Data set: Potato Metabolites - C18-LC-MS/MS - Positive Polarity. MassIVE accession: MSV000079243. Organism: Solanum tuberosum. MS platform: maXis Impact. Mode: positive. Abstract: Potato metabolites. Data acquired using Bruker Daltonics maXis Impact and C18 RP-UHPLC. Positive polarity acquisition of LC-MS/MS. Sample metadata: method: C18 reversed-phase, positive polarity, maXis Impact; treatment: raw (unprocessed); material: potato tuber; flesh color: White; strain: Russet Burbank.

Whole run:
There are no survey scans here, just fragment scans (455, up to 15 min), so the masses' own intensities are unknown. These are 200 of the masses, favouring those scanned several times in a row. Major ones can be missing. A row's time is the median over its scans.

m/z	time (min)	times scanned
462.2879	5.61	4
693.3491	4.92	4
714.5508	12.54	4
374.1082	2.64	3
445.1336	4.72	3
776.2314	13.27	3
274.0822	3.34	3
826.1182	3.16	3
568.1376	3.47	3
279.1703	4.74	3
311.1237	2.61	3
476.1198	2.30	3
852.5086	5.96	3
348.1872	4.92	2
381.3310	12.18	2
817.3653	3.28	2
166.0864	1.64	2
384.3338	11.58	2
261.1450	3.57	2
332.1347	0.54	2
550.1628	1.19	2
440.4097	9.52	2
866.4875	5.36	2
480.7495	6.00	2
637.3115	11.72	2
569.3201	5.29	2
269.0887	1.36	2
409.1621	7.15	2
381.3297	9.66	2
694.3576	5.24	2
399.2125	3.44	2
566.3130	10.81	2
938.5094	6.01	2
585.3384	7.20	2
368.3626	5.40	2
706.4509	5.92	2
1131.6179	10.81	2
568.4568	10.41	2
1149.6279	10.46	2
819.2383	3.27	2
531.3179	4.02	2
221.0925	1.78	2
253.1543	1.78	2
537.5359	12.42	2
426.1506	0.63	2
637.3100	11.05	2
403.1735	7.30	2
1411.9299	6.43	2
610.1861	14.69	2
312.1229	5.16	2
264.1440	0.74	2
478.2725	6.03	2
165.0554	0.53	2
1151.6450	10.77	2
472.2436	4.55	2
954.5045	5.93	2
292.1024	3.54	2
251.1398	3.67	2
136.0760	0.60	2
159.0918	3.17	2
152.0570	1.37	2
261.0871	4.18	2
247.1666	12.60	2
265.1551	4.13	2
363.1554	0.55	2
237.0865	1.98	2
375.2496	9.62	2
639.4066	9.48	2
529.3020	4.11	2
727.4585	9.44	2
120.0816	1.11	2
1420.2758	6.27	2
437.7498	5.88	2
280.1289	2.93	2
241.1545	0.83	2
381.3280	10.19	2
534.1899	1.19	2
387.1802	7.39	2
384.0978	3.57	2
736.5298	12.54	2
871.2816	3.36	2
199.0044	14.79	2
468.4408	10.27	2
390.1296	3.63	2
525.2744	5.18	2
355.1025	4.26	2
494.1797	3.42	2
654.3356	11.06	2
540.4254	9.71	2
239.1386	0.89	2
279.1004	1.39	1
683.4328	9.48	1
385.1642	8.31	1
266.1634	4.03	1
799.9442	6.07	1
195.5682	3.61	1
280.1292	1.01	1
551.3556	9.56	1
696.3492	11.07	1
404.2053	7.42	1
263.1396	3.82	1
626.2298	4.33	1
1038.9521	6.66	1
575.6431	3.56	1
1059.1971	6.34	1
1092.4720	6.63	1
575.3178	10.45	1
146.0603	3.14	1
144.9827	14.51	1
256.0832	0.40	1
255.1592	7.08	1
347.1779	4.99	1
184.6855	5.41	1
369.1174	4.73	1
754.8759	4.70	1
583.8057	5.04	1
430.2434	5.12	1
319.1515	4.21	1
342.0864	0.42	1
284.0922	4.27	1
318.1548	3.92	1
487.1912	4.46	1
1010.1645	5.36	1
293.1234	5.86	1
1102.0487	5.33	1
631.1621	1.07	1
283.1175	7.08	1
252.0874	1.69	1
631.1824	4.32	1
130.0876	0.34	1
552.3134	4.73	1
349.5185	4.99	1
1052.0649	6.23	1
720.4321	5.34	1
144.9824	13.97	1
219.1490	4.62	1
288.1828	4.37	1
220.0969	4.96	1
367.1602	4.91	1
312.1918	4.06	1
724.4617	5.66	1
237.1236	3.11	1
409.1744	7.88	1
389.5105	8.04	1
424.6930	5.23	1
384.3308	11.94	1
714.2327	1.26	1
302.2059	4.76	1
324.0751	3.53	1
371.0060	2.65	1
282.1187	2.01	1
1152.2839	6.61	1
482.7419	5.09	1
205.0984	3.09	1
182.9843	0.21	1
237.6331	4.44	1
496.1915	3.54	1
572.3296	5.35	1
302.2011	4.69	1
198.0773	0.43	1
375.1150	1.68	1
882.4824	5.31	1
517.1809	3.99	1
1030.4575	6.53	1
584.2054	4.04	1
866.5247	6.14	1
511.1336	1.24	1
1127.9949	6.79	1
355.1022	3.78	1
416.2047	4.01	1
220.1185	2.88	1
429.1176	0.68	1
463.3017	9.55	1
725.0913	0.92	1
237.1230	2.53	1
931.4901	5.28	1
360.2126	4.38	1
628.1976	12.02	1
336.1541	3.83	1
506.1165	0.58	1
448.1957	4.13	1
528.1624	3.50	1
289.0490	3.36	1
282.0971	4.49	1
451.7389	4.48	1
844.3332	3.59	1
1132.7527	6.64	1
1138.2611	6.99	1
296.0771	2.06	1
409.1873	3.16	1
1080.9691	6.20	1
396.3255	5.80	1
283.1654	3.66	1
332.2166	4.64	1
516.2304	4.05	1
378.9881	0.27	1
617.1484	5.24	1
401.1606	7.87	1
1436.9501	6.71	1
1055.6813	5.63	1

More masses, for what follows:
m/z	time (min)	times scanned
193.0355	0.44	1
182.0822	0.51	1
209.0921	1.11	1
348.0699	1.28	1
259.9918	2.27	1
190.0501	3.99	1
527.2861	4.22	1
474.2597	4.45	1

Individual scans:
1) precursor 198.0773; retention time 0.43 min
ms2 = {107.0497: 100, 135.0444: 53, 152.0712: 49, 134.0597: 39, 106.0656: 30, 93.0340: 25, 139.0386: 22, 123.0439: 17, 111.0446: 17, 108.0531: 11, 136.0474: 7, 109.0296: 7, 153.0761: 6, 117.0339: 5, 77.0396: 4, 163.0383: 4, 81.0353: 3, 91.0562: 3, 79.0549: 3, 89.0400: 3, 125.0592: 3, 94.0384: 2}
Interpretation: Neutral formula C9H11NO4 ([M+H]+); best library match dopa, SMILES NC(Cc1ccc(O)c(O)c1)C(=O)O.
Peak assignments: 77.0396: C6H5+ phenyl; 79.0549: C6H7+; 93.0340: C6H5O+; 106.0656: C7H8N+ (C2H4O4 lost); 107.0497: C7H7O+ hydroxybenzyl; 111.0446: C6H7O2+ (piece *c1ccc(O)c(O)c1); 117.0339: C8H5O+; 123.0439: C7H7O2+ (piece *Cc1ccc(O)c(O)c1); 134.0597: C8H8NO+ (CH2O2 + H2O lost); 135.0444: C8H7O2+ (CH5NO2 lost); 139.0386: C7H7O3+ (C2H5NO lost); 152.0712: C8H10NO2+ (CH2O2 lost); 163.0383: C9H7O3+ (H2O + NH3 lost)

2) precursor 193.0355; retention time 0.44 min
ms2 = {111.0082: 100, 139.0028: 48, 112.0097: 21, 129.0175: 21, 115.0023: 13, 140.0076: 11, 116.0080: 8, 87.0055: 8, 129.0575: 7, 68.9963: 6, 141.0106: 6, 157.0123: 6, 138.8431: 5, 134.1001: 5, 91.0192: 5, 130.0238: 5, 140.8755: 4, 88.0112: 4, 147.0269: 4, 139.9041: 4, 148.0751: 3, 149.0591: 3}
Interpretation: Likely Citric acid, O=C(O)CC(O)(CC(=O)O)C(=O)O (C6H8O7, [M+H]+). Class: Carboxylic acids and derivatives. A better scan would help confirm this.
Peak assignments: 68.9963: C3HO2+; 111.0082: C5H3O3+; 115.0023: C4H3O4+ (C2H6O3 lost); 129.0175: C5H5O4+ (CH2O2 + H2O lost); 157.0123: C6H5O5+ (2 H2O lost)
Chance of each structure for C6H8O7 [M+H]+: Citric acid, O=C(O)CC(O)(CC(=O)O)C(=O)O, p=0.81; not listed, p=0.19

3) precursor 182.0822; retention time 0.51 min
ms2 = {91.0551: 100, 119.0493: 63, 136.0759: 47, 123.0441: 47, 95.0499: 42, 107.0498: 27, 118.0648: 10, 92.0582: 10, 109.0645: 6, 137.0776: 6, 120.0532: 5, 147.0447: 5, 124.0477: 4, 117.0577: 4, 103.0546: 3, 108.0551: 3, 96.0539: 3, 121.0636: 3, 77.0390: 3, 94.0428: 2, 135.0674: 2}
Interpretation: Putatively Tyrosine (C9H11NO3, [M+H]+): NC(Cc1ccc(O)cc1)C(=O)O A positional isomer or stereoisomer could give the same spectrum.
Peak assignments: 77.0390: C6H5+ phenyl; 91.0551: C7H7+ benzyl/tropylium; 95.0499: C6H7O+ (piece *c1ccc(O)cc1); 107.0498: C7H7O+ hydroxybenzyl; 109.0645: C7H9O+ (piece *Cc1ccc(O)cc1); 119.0493: C8H7O+ (CH5NO2 lost); 123.0441: C7H7O2+ (C2H5NO lost); 136.0759: C8H10NO+ tyrosine immonium; 147.0447: C9H7O2+ (H2O + NH3 lost)

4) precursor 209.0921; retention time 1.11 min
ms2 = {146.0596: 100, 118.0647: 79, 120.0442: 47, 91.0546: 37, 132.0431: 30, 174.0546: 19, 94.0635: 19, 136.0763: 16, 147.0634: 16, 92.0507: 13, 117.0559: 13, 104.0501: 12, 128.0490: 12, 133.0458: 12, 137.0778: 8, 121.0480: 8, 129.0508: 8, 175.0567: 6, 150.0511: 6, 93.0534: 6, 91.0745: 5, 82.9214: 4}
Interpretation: Putatively Kynurenine (C10H12N2O3, [M+H]+): c1cccc(C(=O)CC(N)C(=O)O)c1N.
Peak assignments: 91.0546: C7H7+; 104.0501: C7H6N+; 118.0647: C8H8N+ (C2H5NO3 lost); 120.0442: C7H6NO+ (piece *C(=O)c1ccccc1N); 128.0490: C9H6N+; 136.0763: C8H10NO+ (piece *CC(=O)c1ccccc1N); 146.0596: C9H8NO+ (CH5NO2 lost); 174.0546: C10H8NO2+ (H2O + NH3 lost)

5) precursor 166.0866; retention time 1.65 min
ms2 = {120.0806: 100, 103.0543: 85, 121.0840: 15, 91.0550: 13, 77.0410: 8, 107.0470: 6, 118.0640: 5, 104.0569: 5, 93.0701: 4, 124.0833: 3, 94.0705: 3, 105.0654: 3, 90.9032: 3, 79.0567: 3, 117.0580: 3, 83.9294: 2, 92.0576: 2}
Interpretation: C9H11NO2, seen as [M+H]+. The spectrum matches Phenylalanine, NC(Cc1ccccc1)C(=O)O (MSI level 2). A positional isomer or stereoisomer could give the same spectrum.
Peak assignments: 91.0550: C7H7+ benzyl/tropylium; 93.0701: C7H9+ (piece *Cc1ccccc1); 103.0543: C8H7+ (CH5NO2 lost); 120.0806: C8H10N+ phenylalanine immonium

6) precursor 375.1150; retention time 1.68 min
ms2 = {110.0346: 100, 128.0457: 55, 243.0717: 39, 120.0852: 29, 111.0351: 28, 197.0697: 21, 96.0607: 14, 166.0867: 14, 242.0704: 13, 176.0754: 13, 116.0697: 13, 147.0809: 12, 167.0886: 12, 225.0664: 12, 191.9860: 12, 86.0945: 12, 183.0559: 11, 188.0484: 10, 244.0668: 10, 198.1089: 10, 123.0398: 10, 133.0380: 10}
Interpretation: Tentatively Nc1c(C(=O)NC(CC(=O)O)C(=O)O)ncn1C1OC(CO)C(O)C1O (C13H18N4O9, [M+H]+).
Peak assignments: 110.0346: C4H4N3O+; 123.0398: C2H7N2O4+; 128.0457: C4H6N3O2+; 147.0809: C10H11O+; 166.0867: C9H12NO2+; 183.0559: C11H7N2O+; 244.0668: C6H14NO9+
Chance of each structure for C13H18N4O9 [M+H]+: Nc1c(C(=O)NC(CC(=O)O)C(=O)O)ncn1C1OC(CO)C(O)C1O, p=0.58; not listed, p=0.42

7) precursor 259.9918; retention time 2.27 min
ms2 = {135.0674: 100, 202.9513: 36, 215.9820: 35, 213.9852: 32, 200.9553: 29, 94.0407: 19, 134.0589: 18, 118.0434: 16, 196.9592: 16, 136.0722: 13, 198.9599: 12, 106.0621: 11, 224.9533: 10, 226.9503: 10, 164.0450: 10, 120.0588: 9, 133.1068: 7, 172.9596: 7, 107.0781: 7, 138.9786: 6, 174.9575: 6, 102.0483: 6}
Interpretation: Tentatively 3-Bromo-tyrosine, NC(Cc1ccc(O)c(Br)c1)C(=O)O (C9H10BrNO3, [M+H]+).
Peak assignments: 94.0407: C6H6O+•; 135.0674: C8H9NO+•; 172.9596: C6H6BrO+ (C3H5NO2 lost); 196.9592: C8H6BrO+ (CH5NO2 lost); 200.9553: C7H6BrO2+ (C2H5NO lost); 213.9852: C8H9BrNO+ (CH2O2 lost); 224.9533: C9H6BrO2+ (H2O + NH3 lost)
Chance of each structure for C9H10BrNO3 [M+H]+: 3-Bromo-tyrosine, NC(Cc1ccc(O)c(Br)c1)C(=O)O, p=0.70; not listed, p=0.30

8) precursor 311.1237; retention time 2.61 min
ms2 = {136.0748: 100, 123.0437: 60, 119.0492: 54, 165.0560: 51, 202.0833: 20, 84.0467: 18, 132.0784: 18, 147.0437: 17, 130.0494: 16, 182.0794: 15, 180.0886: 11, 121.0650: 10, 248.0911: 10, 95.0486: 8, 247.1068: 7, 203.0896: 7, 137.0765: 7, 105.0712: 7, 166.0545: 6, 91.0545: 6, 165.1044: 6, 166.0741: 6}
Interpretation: Level 3: C14H18N2O6 | [M+H]+ | Glutamyltyrosine or isomer | NC(CCC(O)=NC(Cc1ccc(O)cc1)C(=O)O)C(=O)O.
Peak assignments: 91.0545: C7H7+; 95.0486: C6H7O+; 119.0492: C8H7O+; 123.0437: C7H7O2+; 130.0494: C5H8NO3+; 136.0748: C8H10NO+; 147.0437: C9H7O2+; 248.0911: C13H14NO4+ (CH5NO2 lost)

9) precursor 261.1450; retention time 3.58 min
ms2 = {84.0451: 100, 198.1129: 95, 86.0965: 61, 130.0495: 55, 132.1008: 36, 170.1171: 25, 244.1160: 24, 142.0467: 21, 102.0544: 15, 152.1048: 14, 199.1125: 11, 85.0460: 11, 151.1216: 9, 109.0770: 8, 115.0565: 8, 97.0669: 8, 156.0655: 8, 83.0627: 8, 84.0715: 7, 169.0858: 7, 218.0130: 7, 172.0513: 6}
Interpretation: Formula C11H20N2O5, ion [M+H]+. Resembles gamma-Glutamylleucine (CC(C)CC(NC(=O)CCC(N)C(=O)O)C(=O)O) but not peak for peak; possibly an isomer.
Peak assignments: 84.0451: C4H6NO+; 86.0965: C5H12N+; 130.0495: C5H8NO3+; 170.1171: C9H16NO2+ (C2H5NO3 lost); 198.1129: C10H16NO3+ (CH5NO2 lost)

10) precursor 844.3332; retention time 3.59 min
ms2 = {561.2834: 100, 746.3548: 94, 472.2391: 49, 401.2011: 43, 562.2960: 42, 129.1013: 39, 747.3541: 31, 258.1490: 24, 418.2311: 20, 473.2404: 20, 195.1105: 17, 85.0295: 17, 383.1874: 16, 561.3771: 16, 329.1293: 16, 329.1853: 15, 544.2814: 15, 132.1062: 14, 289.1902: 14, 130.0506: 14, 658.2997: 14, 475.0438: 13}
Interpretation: [M+H]+ of C31H54N7O18P; a weak lead is CC(=O)NC1C(OP(=O)(O)O)OC(CO)C(O)C1OC(C)C(=O)NC(C)C(=O)NC(CCC(=O)NC(CCCCN)C(=O)NC(C)C(=O)NC(C)C(=O)O)C(=O)O or something close to it. A better scan would help confirm this.
Peak assignments: 130.0506: C5H8NO3+; 746.3548: C31H52N7O14+ (H3PO4 lost)

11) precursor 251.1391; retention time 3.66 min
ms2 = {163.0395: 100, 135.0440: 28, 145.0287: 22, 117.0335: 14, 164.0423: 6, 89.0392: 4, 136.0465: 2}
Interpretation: Likely Caffeoyl putrescin, NCCCCNC(=O)C=Cc1ccc(O)c(O)c1 (C13H18N2O3, [M+H]+). Class: Cinnamic acids and derivatives.
Peak assignments: 89.0392: C7H5+; 117.0335: C8H5O+; 135.0440: C8H7O2+ (piece *C=Cc1ccc(O)c(O)c1); 163.0395: C9H7O3+ caffeoyl acylium
Chance of each structure for C13H18N2O3 [M+H]+: Caffeoyl putrescin, NCCCCNC(=O)C=Cc1ccc(O)c(O)c1, p=0.88; not listed, p=0.12

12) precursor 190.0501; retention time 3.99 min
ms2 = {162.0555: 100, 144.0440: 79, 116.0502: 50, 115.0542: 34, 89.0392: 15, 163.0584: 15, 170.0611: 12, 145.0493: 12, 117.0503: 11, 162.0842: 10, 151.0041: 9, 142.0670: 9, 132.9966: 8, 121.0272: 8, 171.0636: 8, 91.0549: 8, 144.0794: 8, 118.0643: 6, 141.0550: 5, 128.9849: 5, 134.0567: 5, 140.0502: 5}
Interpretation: Likely Kynurenic acid, O=C(O)c1cc(=O)c2ccccc2[nH]1 (C10H7NO3, [M+H]+).
Peak assignments: 89.0392: C7H5+; 91.0549: C7H7+ (C3HNO3 lost); 115.0542: C9H7+ (CHNO3 lost); 116.0502: C8H6N+ (C2H2O3 lost); 118.0643: C8H8N+ (C2O3 lost); 144.0440: C9H6NO+ (CH2O2 lost); 162.0555: C9H8NO2+ (CO lost)
Chance of each structure for C10H7NO3 [M+H]+: Kynurenic acid, O=C(O)c1cc(=O)c2ccccc2[nH]1, p=0.81; not listed, p=0.19

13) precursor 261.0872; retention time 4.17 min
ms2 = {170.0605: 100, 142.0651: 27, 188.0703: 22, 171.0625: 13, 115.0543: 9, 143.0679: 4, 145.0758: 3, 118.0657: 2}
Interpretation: Tentatively O=C(O)C1Cc2c([nH]c3ccccc23)C(C(=O)O)N1 (C13H12N2O4, [M+H]+).
Peak assignments: 115.0543: C9H7+; 142.0651: C10H8N+; 170.0605: C11H8NO+ (C2H5NO3 lost); 188.0703: C11H10NO2+ (C2H3NO2 lost)
Chance of each structure for C13H12N2O4 [M+H]+: O=C(O)C1Cc2c([nH]c3ccccc23)C(C(=O)O)N1, p=0.59; not listed, p=0.41

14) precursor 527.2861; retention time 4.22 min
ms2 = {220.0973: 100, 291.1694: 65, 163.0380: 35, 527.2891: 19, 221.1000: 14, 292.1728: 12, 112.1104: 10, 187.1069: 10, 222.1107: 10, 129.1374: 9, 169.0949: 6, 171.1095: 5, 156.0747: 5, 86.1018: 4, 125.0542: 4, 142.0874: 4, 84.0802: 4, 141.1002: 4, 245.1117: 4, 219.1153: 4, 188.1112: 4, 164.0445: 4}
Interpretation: Tentatively O=C(C=Cc1ccc(O)c(O)c1)NCCCNCCCCNCCCNC(=O)C=Cc1ccc(O)c(O)c1 (C28H38N4O6, [M+H]+). Class: Cinnamic acids and derivatives.
Peak assignments: 84.0802: C5H10N+; 163.0380: C7H5N3O2+•; 187.1069: C8H15N2O3+; 220.0973: C12H14NO3+; 291.1694: C16H23N2O3+; 527.2891: precursor
Chance of each structure for C28H38N4O6 [M+H]+: O=C(C=Cc1ccc(O)c(O)c1)NCCCNCCCCNCCCNC(=O)C=Cc1ccc(O)c(O)c1, p=0.60; NCCCNCCCCN(CCCNC(=O)C=Cc1ccc(O)c(O)c1)C(=O)C=Cc1ccc(O)c(O)c1, p=0.04; NCCCN(CCCCN(CCCN)C(=O)C=Cc1ccc(O)c(O)c1)C(=O)C=Cc1ccc(O)c(O)c1, p=0.04; not listed, p=0.32

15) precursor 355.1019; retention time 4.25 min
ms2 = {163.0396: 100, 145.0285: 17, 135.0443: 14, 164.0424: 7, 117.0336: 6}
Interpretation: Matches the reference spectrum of Chlorogenic Acid. Formula C16H18O9, ion [M+H]+, structure O=C(C=Cc1ccc(O)c(O)c1)OC1CC(O)(C(=O)O)CC(O)C1O. Ambiguous: Cryptochlorogenic acid (O=C(C=Cc1ccc(O)c(O)c1)OC1C(O)CC(O)(C(=O)O)CC1O) fits too.
Peak assignments: 117.0336: C8H5O+; 135.0443: C8H7O2+; 145.0285: C9H5O2+; 163.0396: C9H7O3+

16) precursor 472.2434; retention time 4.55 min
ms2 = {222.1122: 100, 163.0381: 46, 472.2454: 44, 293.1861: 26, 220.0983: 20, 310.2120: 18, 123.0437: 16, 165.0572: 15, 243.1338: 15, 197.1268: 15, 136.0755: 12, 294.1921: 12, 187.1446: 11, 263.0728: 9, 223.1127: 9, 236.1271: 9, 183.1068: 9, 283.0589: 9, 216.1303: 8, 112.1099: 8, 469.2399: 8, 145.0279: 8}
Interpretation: Tentatively O=C(C=Cc1ccc(O)c(O)c1)NCCCNCCCCNC(=O)CCc1ccc(O)c(O)c1 (C25H33N3O6, [M+H]+).
Peak assignments: 123.0437: C7H7O2+; 136.0755: C8H10NO+; 145.0279: C9H5O2+; 165.0572: C12H7N+•; 187.1446: C9H19N2O2+; 220.0983: C12H14NO3+; 222.1122: C12H16NO3+; 236.1271: C13H18NO3+; 243.1338: C11H19N2O4+; 293.1861: C16H25N2O3+; 310.2120: C16H28N3O3+; 472.2454: precursor
Chance of each structure for C25H33N3O6 [M+H]+: O=C(C=Cc1ccc(O)c(O)c1)NCCCNCCCCNC(=O)CCc1ccc(O)c(O)c1, p=0.55; NCCCN(CCCCNC(=O)C=Cc1ccc(O)c(O)c1)C(=O)CCc1ccc(O)c(O)c1, p=0.03; not listed, p=0.42

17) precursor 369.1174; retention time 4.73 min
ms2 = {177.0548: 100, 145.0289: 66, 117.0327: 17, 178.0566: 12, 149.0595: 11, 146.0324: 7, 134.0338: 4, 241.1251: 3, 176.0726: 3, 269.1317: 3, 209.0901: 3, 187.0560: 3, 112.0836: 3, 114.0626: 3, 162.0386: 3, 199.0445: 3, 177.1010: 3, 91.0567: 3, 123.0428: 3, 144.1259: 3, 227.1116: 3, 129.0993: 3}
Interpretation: Tentatively 3-O-Feruloylquinic acid, COc1cc(C=CC(=O)OC2CC(O)(C(=O)O)CC(O)C2O)ccc1O (C17H20O9, [M+H]+). A better scan would help confirm this.
Peak assignments: 117.0327: C8H5O+; 145.0289: C9H5O2+; 149.0595: C9H9O2+; 177.0548: C10H9O3+
Chance of each structure for C17H20O9 [M+H]+: 3-O-Feruloylquinic acid, COc1cc(C=CC(=O)OC2CC(O)(C(=O)O)CC(O)C2O)ccc1O, p=0.54; 4-Feruloylquinic acid, COc1cc(C=CC(=O)OC2C(O)CC(O)(C(=O)O)CC2O)ccc1O, p=0.07; COc1cc(C=CC(=O)OC2CC(O)(OC=O)CC(O)C2O)ccc1O, p=0.05; COc1cc(C=CC(=O)OC2CCC(O)(O)C(O)(C(=O)O)C2)ccc1O, p=0.04; not listed, p=0.30

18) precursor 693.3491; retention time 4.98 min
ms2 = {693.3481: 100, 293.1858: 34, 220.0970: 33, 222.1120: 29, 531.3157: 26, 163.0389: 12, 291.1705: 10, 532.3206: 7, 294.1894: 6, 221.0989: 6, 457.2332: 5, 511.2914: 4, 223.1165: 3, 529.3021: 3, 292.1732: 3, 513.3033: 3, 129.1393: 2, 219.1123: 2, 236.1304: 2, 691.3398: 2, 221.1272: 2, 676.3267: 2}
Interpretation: Likely O=C(C=Cc1ccc(O)c(O)c1)NCCCN(CCCCNCCCNC(=O)CCc1ccc(O)c(O)c1)C(=O)CCc1ccc(O)c(O)c1 (C37H48N4O9, [M+H]+). Class: Phenols.
Peak assignments: 129.1393: C7H17N2+; 163.0389: C9H7O3+ caffeoyl acylium; 219.1123: C12H15N2O2+; 220.0970: C12H14NO3+; 221.1272: C12H17N2O2+; 222.1120: C12H16NO3+; 291.1705: C16H23N2O3+; 293.1858: C16H25N2O3+ (piece *CCCCNCCCNC(=O)CCc1ccc(O)c(O)c1); 457.2332: C25H33N2O6+; 529.3021: C28H41N4O6+; 676.3267: C37H46N3O9+ (NH3 lost); 693.3481: precursor
Chance of each structure for C37H48N4O9 [M+H]+: O=C(C=Cc1ccc(O)c(O)c1)NCCCN(CCCCNCCCNC(=O)CCc1ccc(O)c(O)c1)C(=O)CCc1ccc(O)c(O)c1, p=0.72; not listed, p=0.28

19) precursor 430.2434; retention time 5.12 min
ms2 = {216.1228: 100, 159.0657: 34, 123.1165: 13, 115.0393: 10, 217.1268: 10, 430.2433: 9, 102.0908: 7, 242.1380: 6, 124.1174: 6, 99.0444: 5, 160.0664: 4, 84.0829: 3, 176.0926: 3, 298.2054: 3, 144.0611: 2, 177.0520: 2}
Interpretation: Likely COC(=O)CCC(=O)OCCN1C(C)(C)CC(OC(=O)CCC(=O)OC)CC1(C)C (C21H35NO8, [M+H]+). Class: Carboxylic acids and derivatives.
Peak assignments: 99.0444: C5H7O2+; 102.0908: C5H12NO+; 115.0393: C5H7O3+ (piece *C(=O)CCC(=O)OC); 123.1165: C9H15+; 159.0657: C7H11O4+ (piece *CCOC(=O)CCC(=O)OC); 216.1228: C10H18NO4+; 242.1380: C12H20NO4+; 430.2433: precursor
Chance of each structure for C21H35NO8 [M+H]+: COC(=O)CCC(=O)OCCN1C(C)(C)CC(OC(=O)CCC(=O)OC)CC1(C)C, p=0.77; not listed, p=0.23

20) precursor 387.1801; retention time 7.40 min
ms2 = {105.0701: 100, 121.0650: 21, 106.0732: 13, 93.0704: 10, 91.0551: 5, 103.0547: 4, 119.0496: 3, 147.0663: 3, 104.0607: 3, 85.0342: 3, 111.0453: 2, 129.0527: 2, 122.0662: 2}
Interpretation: Tentatively Cc1ccc(C2OC3COC(c4ccc(C)cc4)OC3C(C(O)CO)O2)cc1 (C22H26O6, [M+H]+).
Peak assignments: 91.0551: C7H7+; 93.0704: C7H9+; 105.0701: C8H9+; 121.0650: C8H9O+
Chance of each structure for C22H26O6 [M+H]+: Cc1ccc(C2OC3COC(c4ccc(C)cc4)OC3C(C(O)CO)O2)cc1, p=0.50; Cc1ccc(C2OCC(C3OC(c4ccc(C)cc4)OC3C(O)CO)O2)cc1, p=0.05; Cc1ccc(C2OCC(C(O)C(O)C3COC(c4ccc(C)cc4)O3)O2)cc1, p=0.04; not listed, p=0.41

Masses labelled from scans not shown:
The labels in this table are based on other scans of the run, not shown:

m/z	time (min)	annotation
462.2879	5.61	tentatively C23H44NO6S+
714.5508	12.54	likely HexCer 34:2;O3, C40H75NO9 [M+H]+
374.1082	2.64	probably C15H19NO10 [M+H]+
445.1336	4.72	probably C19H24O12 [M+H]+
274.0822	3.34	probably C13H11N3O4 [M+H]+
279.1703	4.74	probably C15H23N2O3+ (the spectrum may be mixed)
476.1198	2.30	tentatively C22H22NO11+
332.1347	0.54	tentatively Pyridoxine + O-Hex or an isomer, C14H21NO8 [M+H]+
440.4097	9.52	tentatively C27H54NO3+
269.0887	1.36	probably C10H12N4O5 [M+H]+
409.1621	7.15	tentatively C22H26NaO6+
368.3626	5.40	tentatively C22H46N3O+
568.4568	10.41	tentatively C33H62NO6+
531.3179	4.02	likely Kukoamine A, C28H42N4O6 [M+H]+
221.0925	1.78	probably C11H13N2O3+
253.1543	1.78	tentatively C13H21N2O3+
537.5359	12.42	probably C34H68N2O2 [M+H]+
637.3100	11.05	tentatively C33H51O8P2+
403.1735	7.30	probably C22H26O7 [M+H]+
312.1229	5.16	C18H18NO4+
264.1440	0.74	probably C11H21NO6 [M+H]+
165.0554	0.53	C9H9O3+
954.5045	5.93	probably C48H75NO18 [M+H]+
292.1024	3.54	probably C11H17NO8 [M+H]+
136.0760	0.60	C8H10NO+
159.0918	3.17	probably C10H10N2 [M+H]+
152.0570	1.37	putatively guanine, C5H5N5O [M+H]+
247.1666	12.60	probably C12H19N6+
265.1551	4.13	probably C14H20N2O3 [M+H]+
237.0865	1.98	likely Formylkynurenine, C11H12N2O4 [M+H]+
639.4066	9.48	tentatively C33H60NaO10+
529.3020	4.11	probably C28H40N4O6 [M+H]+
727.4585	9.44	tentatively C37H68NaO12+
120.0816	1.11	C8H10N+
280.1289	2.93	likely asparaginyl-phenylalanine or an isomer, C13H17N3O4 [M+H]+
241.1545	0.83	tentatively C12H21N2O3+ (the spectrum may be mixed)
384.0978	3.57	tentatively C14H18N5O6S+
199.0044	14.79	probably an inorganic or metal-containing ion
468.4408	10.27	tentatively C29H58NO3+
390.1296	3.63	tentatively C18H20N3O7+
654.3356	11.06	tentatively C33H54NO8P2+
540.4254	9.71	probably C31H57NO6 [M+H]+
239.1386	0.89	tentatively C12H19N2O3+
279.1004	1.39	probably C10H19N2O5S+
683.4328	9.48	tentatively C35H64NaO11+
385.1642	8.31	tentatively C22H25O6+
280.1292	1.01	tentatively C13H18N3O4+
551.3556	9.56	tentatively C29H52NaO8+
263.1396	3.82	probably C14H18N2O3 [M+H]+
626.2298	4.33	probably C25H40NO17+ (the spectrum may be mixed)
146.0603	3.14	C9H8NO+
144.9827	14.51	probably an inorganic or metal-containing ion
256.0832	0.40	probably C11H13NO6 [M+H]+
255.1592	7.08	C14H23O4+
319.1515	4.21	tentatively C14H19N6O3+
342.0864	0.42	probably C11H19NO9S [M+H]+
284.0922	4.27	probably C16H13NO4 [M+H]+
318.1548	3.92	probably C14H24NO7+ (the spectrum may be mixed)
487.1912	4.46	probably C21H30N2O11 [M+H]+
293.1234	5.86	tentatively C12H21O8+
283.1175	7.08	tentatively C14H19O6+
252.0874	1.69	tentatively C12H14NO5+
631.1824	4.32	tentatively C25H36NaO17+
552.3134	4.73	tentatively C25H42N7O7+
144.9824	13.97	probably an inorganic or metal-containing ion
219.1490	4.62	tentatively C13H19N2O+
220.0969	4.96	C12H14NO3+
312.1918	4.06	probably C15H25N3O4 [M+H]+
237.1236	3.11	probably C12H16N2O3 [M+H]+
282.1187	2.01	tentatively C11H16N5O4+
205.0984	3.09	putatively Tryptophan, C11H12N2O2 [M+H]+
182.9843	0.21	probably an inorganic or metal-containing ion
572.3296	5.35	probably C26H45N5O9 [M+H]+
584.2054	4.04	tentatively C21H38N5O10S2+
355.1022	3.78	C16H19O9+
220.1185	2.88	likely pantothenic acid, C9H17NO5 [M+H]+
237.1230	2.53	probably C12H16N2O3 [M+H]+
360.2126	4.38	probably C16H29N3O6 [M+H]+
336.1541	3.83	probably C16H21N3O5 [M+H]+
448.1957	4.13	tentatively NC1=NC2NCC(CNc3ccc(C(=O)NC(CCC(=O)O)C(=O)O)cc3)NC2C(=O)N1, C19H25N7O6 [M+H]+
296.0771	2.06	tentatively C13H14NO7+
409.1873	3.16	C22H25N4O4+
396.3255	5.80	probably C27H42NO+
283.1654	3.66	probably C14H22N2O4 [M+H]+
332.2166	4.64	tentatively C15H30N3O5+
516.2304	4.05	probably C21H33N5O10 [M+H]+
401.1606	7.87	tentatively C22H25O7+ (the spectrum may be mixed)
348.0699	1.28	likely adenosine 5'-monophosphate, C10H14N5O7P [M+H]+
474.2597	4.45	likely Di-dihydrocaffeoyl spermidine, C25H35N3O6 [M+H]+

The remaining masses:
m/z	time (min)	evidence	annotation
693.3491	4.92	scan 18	likely O=C(C=Cc1ccc(O)c(O)c1)NCCCN(CCCCNCCCNC(=O)CCc1ccc(O)c(O)c1)C(=O)CCc1ccc(O)c(O)c1, C37H48N4O9 [M+H]+
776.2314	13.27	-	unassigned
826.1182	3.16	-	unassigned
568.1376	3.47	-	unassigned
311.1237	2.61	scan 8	tentatively Glutamyltyrosine or an isomer, C14H18N2O6 [M+H]+
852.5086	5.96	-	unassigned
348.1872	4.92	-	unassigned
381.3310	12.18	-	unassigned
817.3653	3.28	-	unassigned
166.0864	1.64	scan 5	putatively Phenylalanine, C9H11NO2 [M+H]+
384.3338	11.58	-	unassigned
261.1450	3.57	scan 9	tentatively gamma-Glutamylleucine or an isomer, C11H20N2O5 [M+H]+
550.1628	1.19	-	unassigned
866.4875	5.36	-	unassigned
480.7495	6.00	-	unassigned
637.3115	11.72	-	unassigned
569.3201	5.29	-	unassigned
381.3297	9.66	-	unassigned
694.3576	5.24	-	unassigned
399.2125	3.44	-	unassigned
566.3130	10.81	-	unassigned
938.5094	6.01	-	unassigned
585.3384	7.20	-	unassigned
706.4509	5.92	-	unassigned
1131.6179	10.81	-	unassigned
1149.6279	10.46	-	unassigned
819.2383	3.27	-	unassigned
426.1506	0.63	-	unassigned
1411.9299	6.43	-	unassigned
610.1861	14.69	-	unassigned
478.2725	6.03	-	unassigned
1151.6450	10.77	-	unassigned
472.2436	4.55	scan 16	tentatively O=C(C=Cc1ccc(O)c(O)c1)NCCCNCCCCNC(=O)CCc1ccc(O)c(O)c1, C25H33N3O6 [M+H]+
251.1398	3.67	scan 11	likely Caffeoyl putrescin, C13H18N2O3 [M+H]+
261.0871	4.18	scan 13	tentatively O=C(O)C1Cc2c([nH]c3ccccc23)C(C(=O)O)N1, C13H12N2O4 [M+H]+
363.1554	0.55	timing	probably [2M+H]+ of the molecule that gives 182.0822 (putatively Tyrosine)
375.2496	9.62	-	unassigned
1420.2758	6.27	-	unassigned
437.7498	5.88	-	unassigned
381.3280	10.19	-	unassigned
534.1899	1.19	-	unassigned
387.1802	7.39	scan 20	tentatively Cc1ccc(C2OC3COC(c4ccc(C)cc4)OC3C(C(O)CO)O2)cc1, C22H26O6 [M+H]+
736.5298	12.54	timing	probably [M+Na]+ of the molecule that gives 714.5508 (likely HexCer 34:2;O3)
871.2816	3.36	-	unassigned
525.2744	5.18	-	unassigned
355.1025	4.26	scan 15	putatively Chlorogenic Acid or an isomer, C16H18O9 [M+H]+
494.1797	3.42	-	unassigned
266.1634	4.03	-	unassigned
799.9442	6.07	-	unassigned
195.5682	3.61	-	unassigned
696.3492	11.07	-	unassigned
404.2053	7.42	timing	probably [M+NH4]+ of the molecule that gives 387.1802 (C22H26O6)
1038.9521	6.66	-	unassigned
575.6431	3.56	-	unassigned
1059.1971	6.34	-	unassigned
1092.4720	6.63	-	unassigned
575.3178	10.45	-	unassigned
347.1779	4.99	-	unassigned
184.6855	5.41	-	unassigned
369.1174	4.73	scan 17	tentatively 3-O-Feruloylquinic acid, C17H20O9 [M+H]+
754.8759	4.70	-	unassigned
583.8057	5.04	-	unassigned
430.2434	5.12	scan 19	likely COC(=O)CCC(=O)OCCN1C(C)(C)CC(OC(=O)CCC(=O)OC)CC1(C)C, C21H35NO8 [M+H]+, usually a lab contaminant
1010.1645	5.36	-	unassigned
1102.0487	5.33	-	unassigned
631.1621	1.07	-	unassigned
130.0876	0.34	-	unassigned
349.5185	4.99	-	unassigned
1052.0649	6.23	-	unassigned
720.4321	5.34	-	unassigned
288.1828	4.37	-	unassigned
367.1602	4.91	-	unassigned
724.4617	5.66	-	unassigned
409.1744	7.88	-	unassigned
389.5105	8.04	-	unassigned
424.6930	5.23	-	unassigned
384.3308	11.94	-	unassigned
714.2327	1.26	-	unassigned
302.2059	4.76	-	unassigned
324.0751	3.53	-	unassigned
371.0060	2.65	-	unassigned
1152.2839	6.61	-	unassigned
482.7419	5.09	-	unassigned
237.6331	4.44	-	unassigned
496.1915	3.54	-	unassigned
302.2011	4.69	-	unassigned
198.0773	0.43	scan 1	putatively dopa, C9H11NO4 [M+H]+
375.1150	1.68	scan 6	tentatively Nc1c(C(=O)NC(CC(=O)O)C(=O)O)ncn1C1OC(CO)C(O)C1O, C13H18N4O9 [M+H]+
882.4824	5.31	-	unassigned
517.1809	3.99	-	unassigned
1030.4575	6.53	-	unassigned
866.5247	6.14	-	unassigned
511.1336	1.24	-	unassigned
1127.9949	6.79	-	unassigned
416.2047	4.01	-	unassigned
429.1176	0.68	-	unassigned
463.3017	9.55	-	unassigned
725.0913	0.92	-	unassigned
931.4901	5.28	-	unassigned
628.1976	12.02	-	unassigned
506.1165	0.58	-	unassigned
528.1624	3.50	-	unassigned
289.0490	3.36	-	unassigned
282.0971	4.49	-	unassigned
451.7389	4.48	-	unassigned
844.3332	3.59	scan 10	tentatively CC(=O)NC1C(OP(=O)(O)O)OC(CO)C(O)C1OC(C)C(=O)NC(C)C(=O)NC(CCC(=O)NC(CCCCN)C(=O)NC(C)C(=O)NC(C)C(=O)O)C(=O)O or an isomer, C31H54N7O18P [M+H]+
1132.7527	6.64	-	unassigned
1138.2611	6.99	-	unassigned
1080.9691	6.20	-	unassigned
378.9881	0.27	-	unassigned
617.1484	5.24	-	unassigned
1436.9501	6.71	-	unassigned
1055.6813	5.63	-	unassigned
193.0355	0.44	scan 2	likely Citric acid, C6H8O7 [M+H]+
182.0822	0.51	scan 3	putatively Tyrosine, C9H11NO3 [M+H]+
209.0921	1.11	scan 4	putatively Kynurenine, C10H12N2O3 [M+H]+
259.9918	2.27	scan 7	tentatively 3-Bromo-tyrosine, C9H10BrNO3 [M+H]+
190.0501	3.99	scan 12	likely Kynurenic acid, C10H7NO3 [M+H]+
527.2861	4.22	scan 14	tentatively O=C(C=Cc1ccc(O)c(O)c1)NCCCNCCCCNCCCNC(=O)C=Cc1ccc(O)c(O)c1, C28H38N4O6 [M+H]+

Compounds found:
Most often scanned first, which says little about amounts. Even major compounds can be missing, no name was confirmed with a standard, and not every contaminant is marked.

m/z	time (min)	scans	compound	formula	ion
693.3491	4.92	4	likely O=C(C=Cc1ccc(O)c(O)c1)NCCCN(CCCCNCCCNC(=O)CCc1ccc(O)c(O)c1)C(=O)CCc1ccc(O)c(O)c1	C37H48N4O9	[M+H]+
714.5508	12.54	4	likely HexCer 34:2;O3	C40H75NO9	[M+H]+
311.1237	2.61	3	tentatively Glutamyltyrosine or an isomer	C14H18N2O6	[M+H]+
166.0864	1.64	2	putatively Phenylalanine	C9H11NO2	[M+H]+
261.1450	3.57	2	tentatively gamma-Glutamylleucine or an isomer	C11H20N2O5	[M+H]+
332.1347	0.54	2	tentatively Pyridoxine + O-Hex or an isomer	C14H21NO8	[M+H]+
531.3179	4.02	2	likely Kukoamine A	C28H42N4O6	[M+H]+
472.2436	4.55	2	tentatively O=C(C=Cc1ccc(O)c(O)c1)NCCCNCCCCNC(=O)CCc1ccc(O)c(O)c1	C25H33N3O6	[M+H]+
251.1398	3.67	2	likely Caffeoyl putrescin	C13H18N2O3	[M+H]+
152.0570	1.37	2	putatively guanine	C5H5N5O	[M+H]+
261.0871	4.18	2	tentatively O=C(O)C1Cc2c([nH]c3ccccc23)C(C(=O)O)N1	C13H12N2O4	[M+H]+
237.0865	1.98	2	likely Formylkynurenine	C11H12N2O4	[M+H]+
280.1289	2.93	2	likely asparaginyl-phenylalanine or an isomer	C13H17N3O4	[M+H]+
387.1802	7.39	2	tentatively Cc1ccc(C2OC3COC(c4ccc(C)cc4)OC3C(C(O)CO)O2)cc1	C22H26O6	[M+H]+
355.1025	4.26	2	putatively Chlorogenic Acid or an isomer	C16H18O9	[M+H]+
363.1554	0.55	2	putatively Tyrosine	C9H11NO3	probably [2M+H]+
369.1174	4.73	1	tentatively 3-O-Feruloylquinic acid	C17H20O9	[M+H]+
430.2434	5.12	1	likely COC(=O)CCC(=O)OCCN1C(C)(C)CC(OC(=O)CCC(=O)OC)CC1(C)C, usually a lab contaminant	C21H35NO8	[M+H]+
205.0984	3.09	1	putatively Tryptophan	C11H12N2O2	[M+H]+
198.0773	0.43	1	putatively dopa	C9H11NO4	[M+H]+
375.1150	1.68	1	tentatively Nc1c(C(=O)NC(CC(=O)O)C(=O)O)ncn1C1OC(CO)C(O)C1O	C13H18N4O9	[M+H]+
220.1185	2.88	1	likely pantothenic acid	C9H17NO5	[M+H]+
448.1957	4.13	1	tentatively NC1=NC2NCC(CNc3ccc(C(=O)NC(CCC(=O)O)C(=O)O)cc3)NC2C(=O)N1	C19H25N7O6	[M+H]+
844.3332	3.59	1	tentatively CC(=O)NC1C(OP(=O)(O)O)OC(CO)C(O)C1OC(C)C(=O)NC(C)C(=O)NC(CCC(=O)NC(CCCCN)C(=O)NC(C)C(=O)NC(C)C(=O)O)C(=O)O or an isomer	C31H54N7O18P	[M+H]+
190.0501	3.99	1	likely Kynurenic acid	C10H7NO3	[M+H]+
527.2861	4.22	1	tentatively O=C(C=Cc1ccc(O)c(O)c1)NCCCNCCCCNCCCNC(=O)C=Cc1ccc(O)c(O)c1	C28H38N4O6	[M+H]+
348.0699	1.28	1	likely adenosine 5'-monophosphate	C10H14N5O7P	[M+H]+
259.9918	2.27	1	tentatively 3-Bromo-tyrosine	C9H10BrNO3	[M+H]+
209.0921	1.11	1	putatively Kynurenine	C10H12N2O3	[M+H]+
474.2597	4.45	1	likely Di-dihydrocaffeoyl spermidine	C25H35N3O6	[M+H]+
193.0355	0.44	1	likely Citric acid	C6H8O7	[M+H]+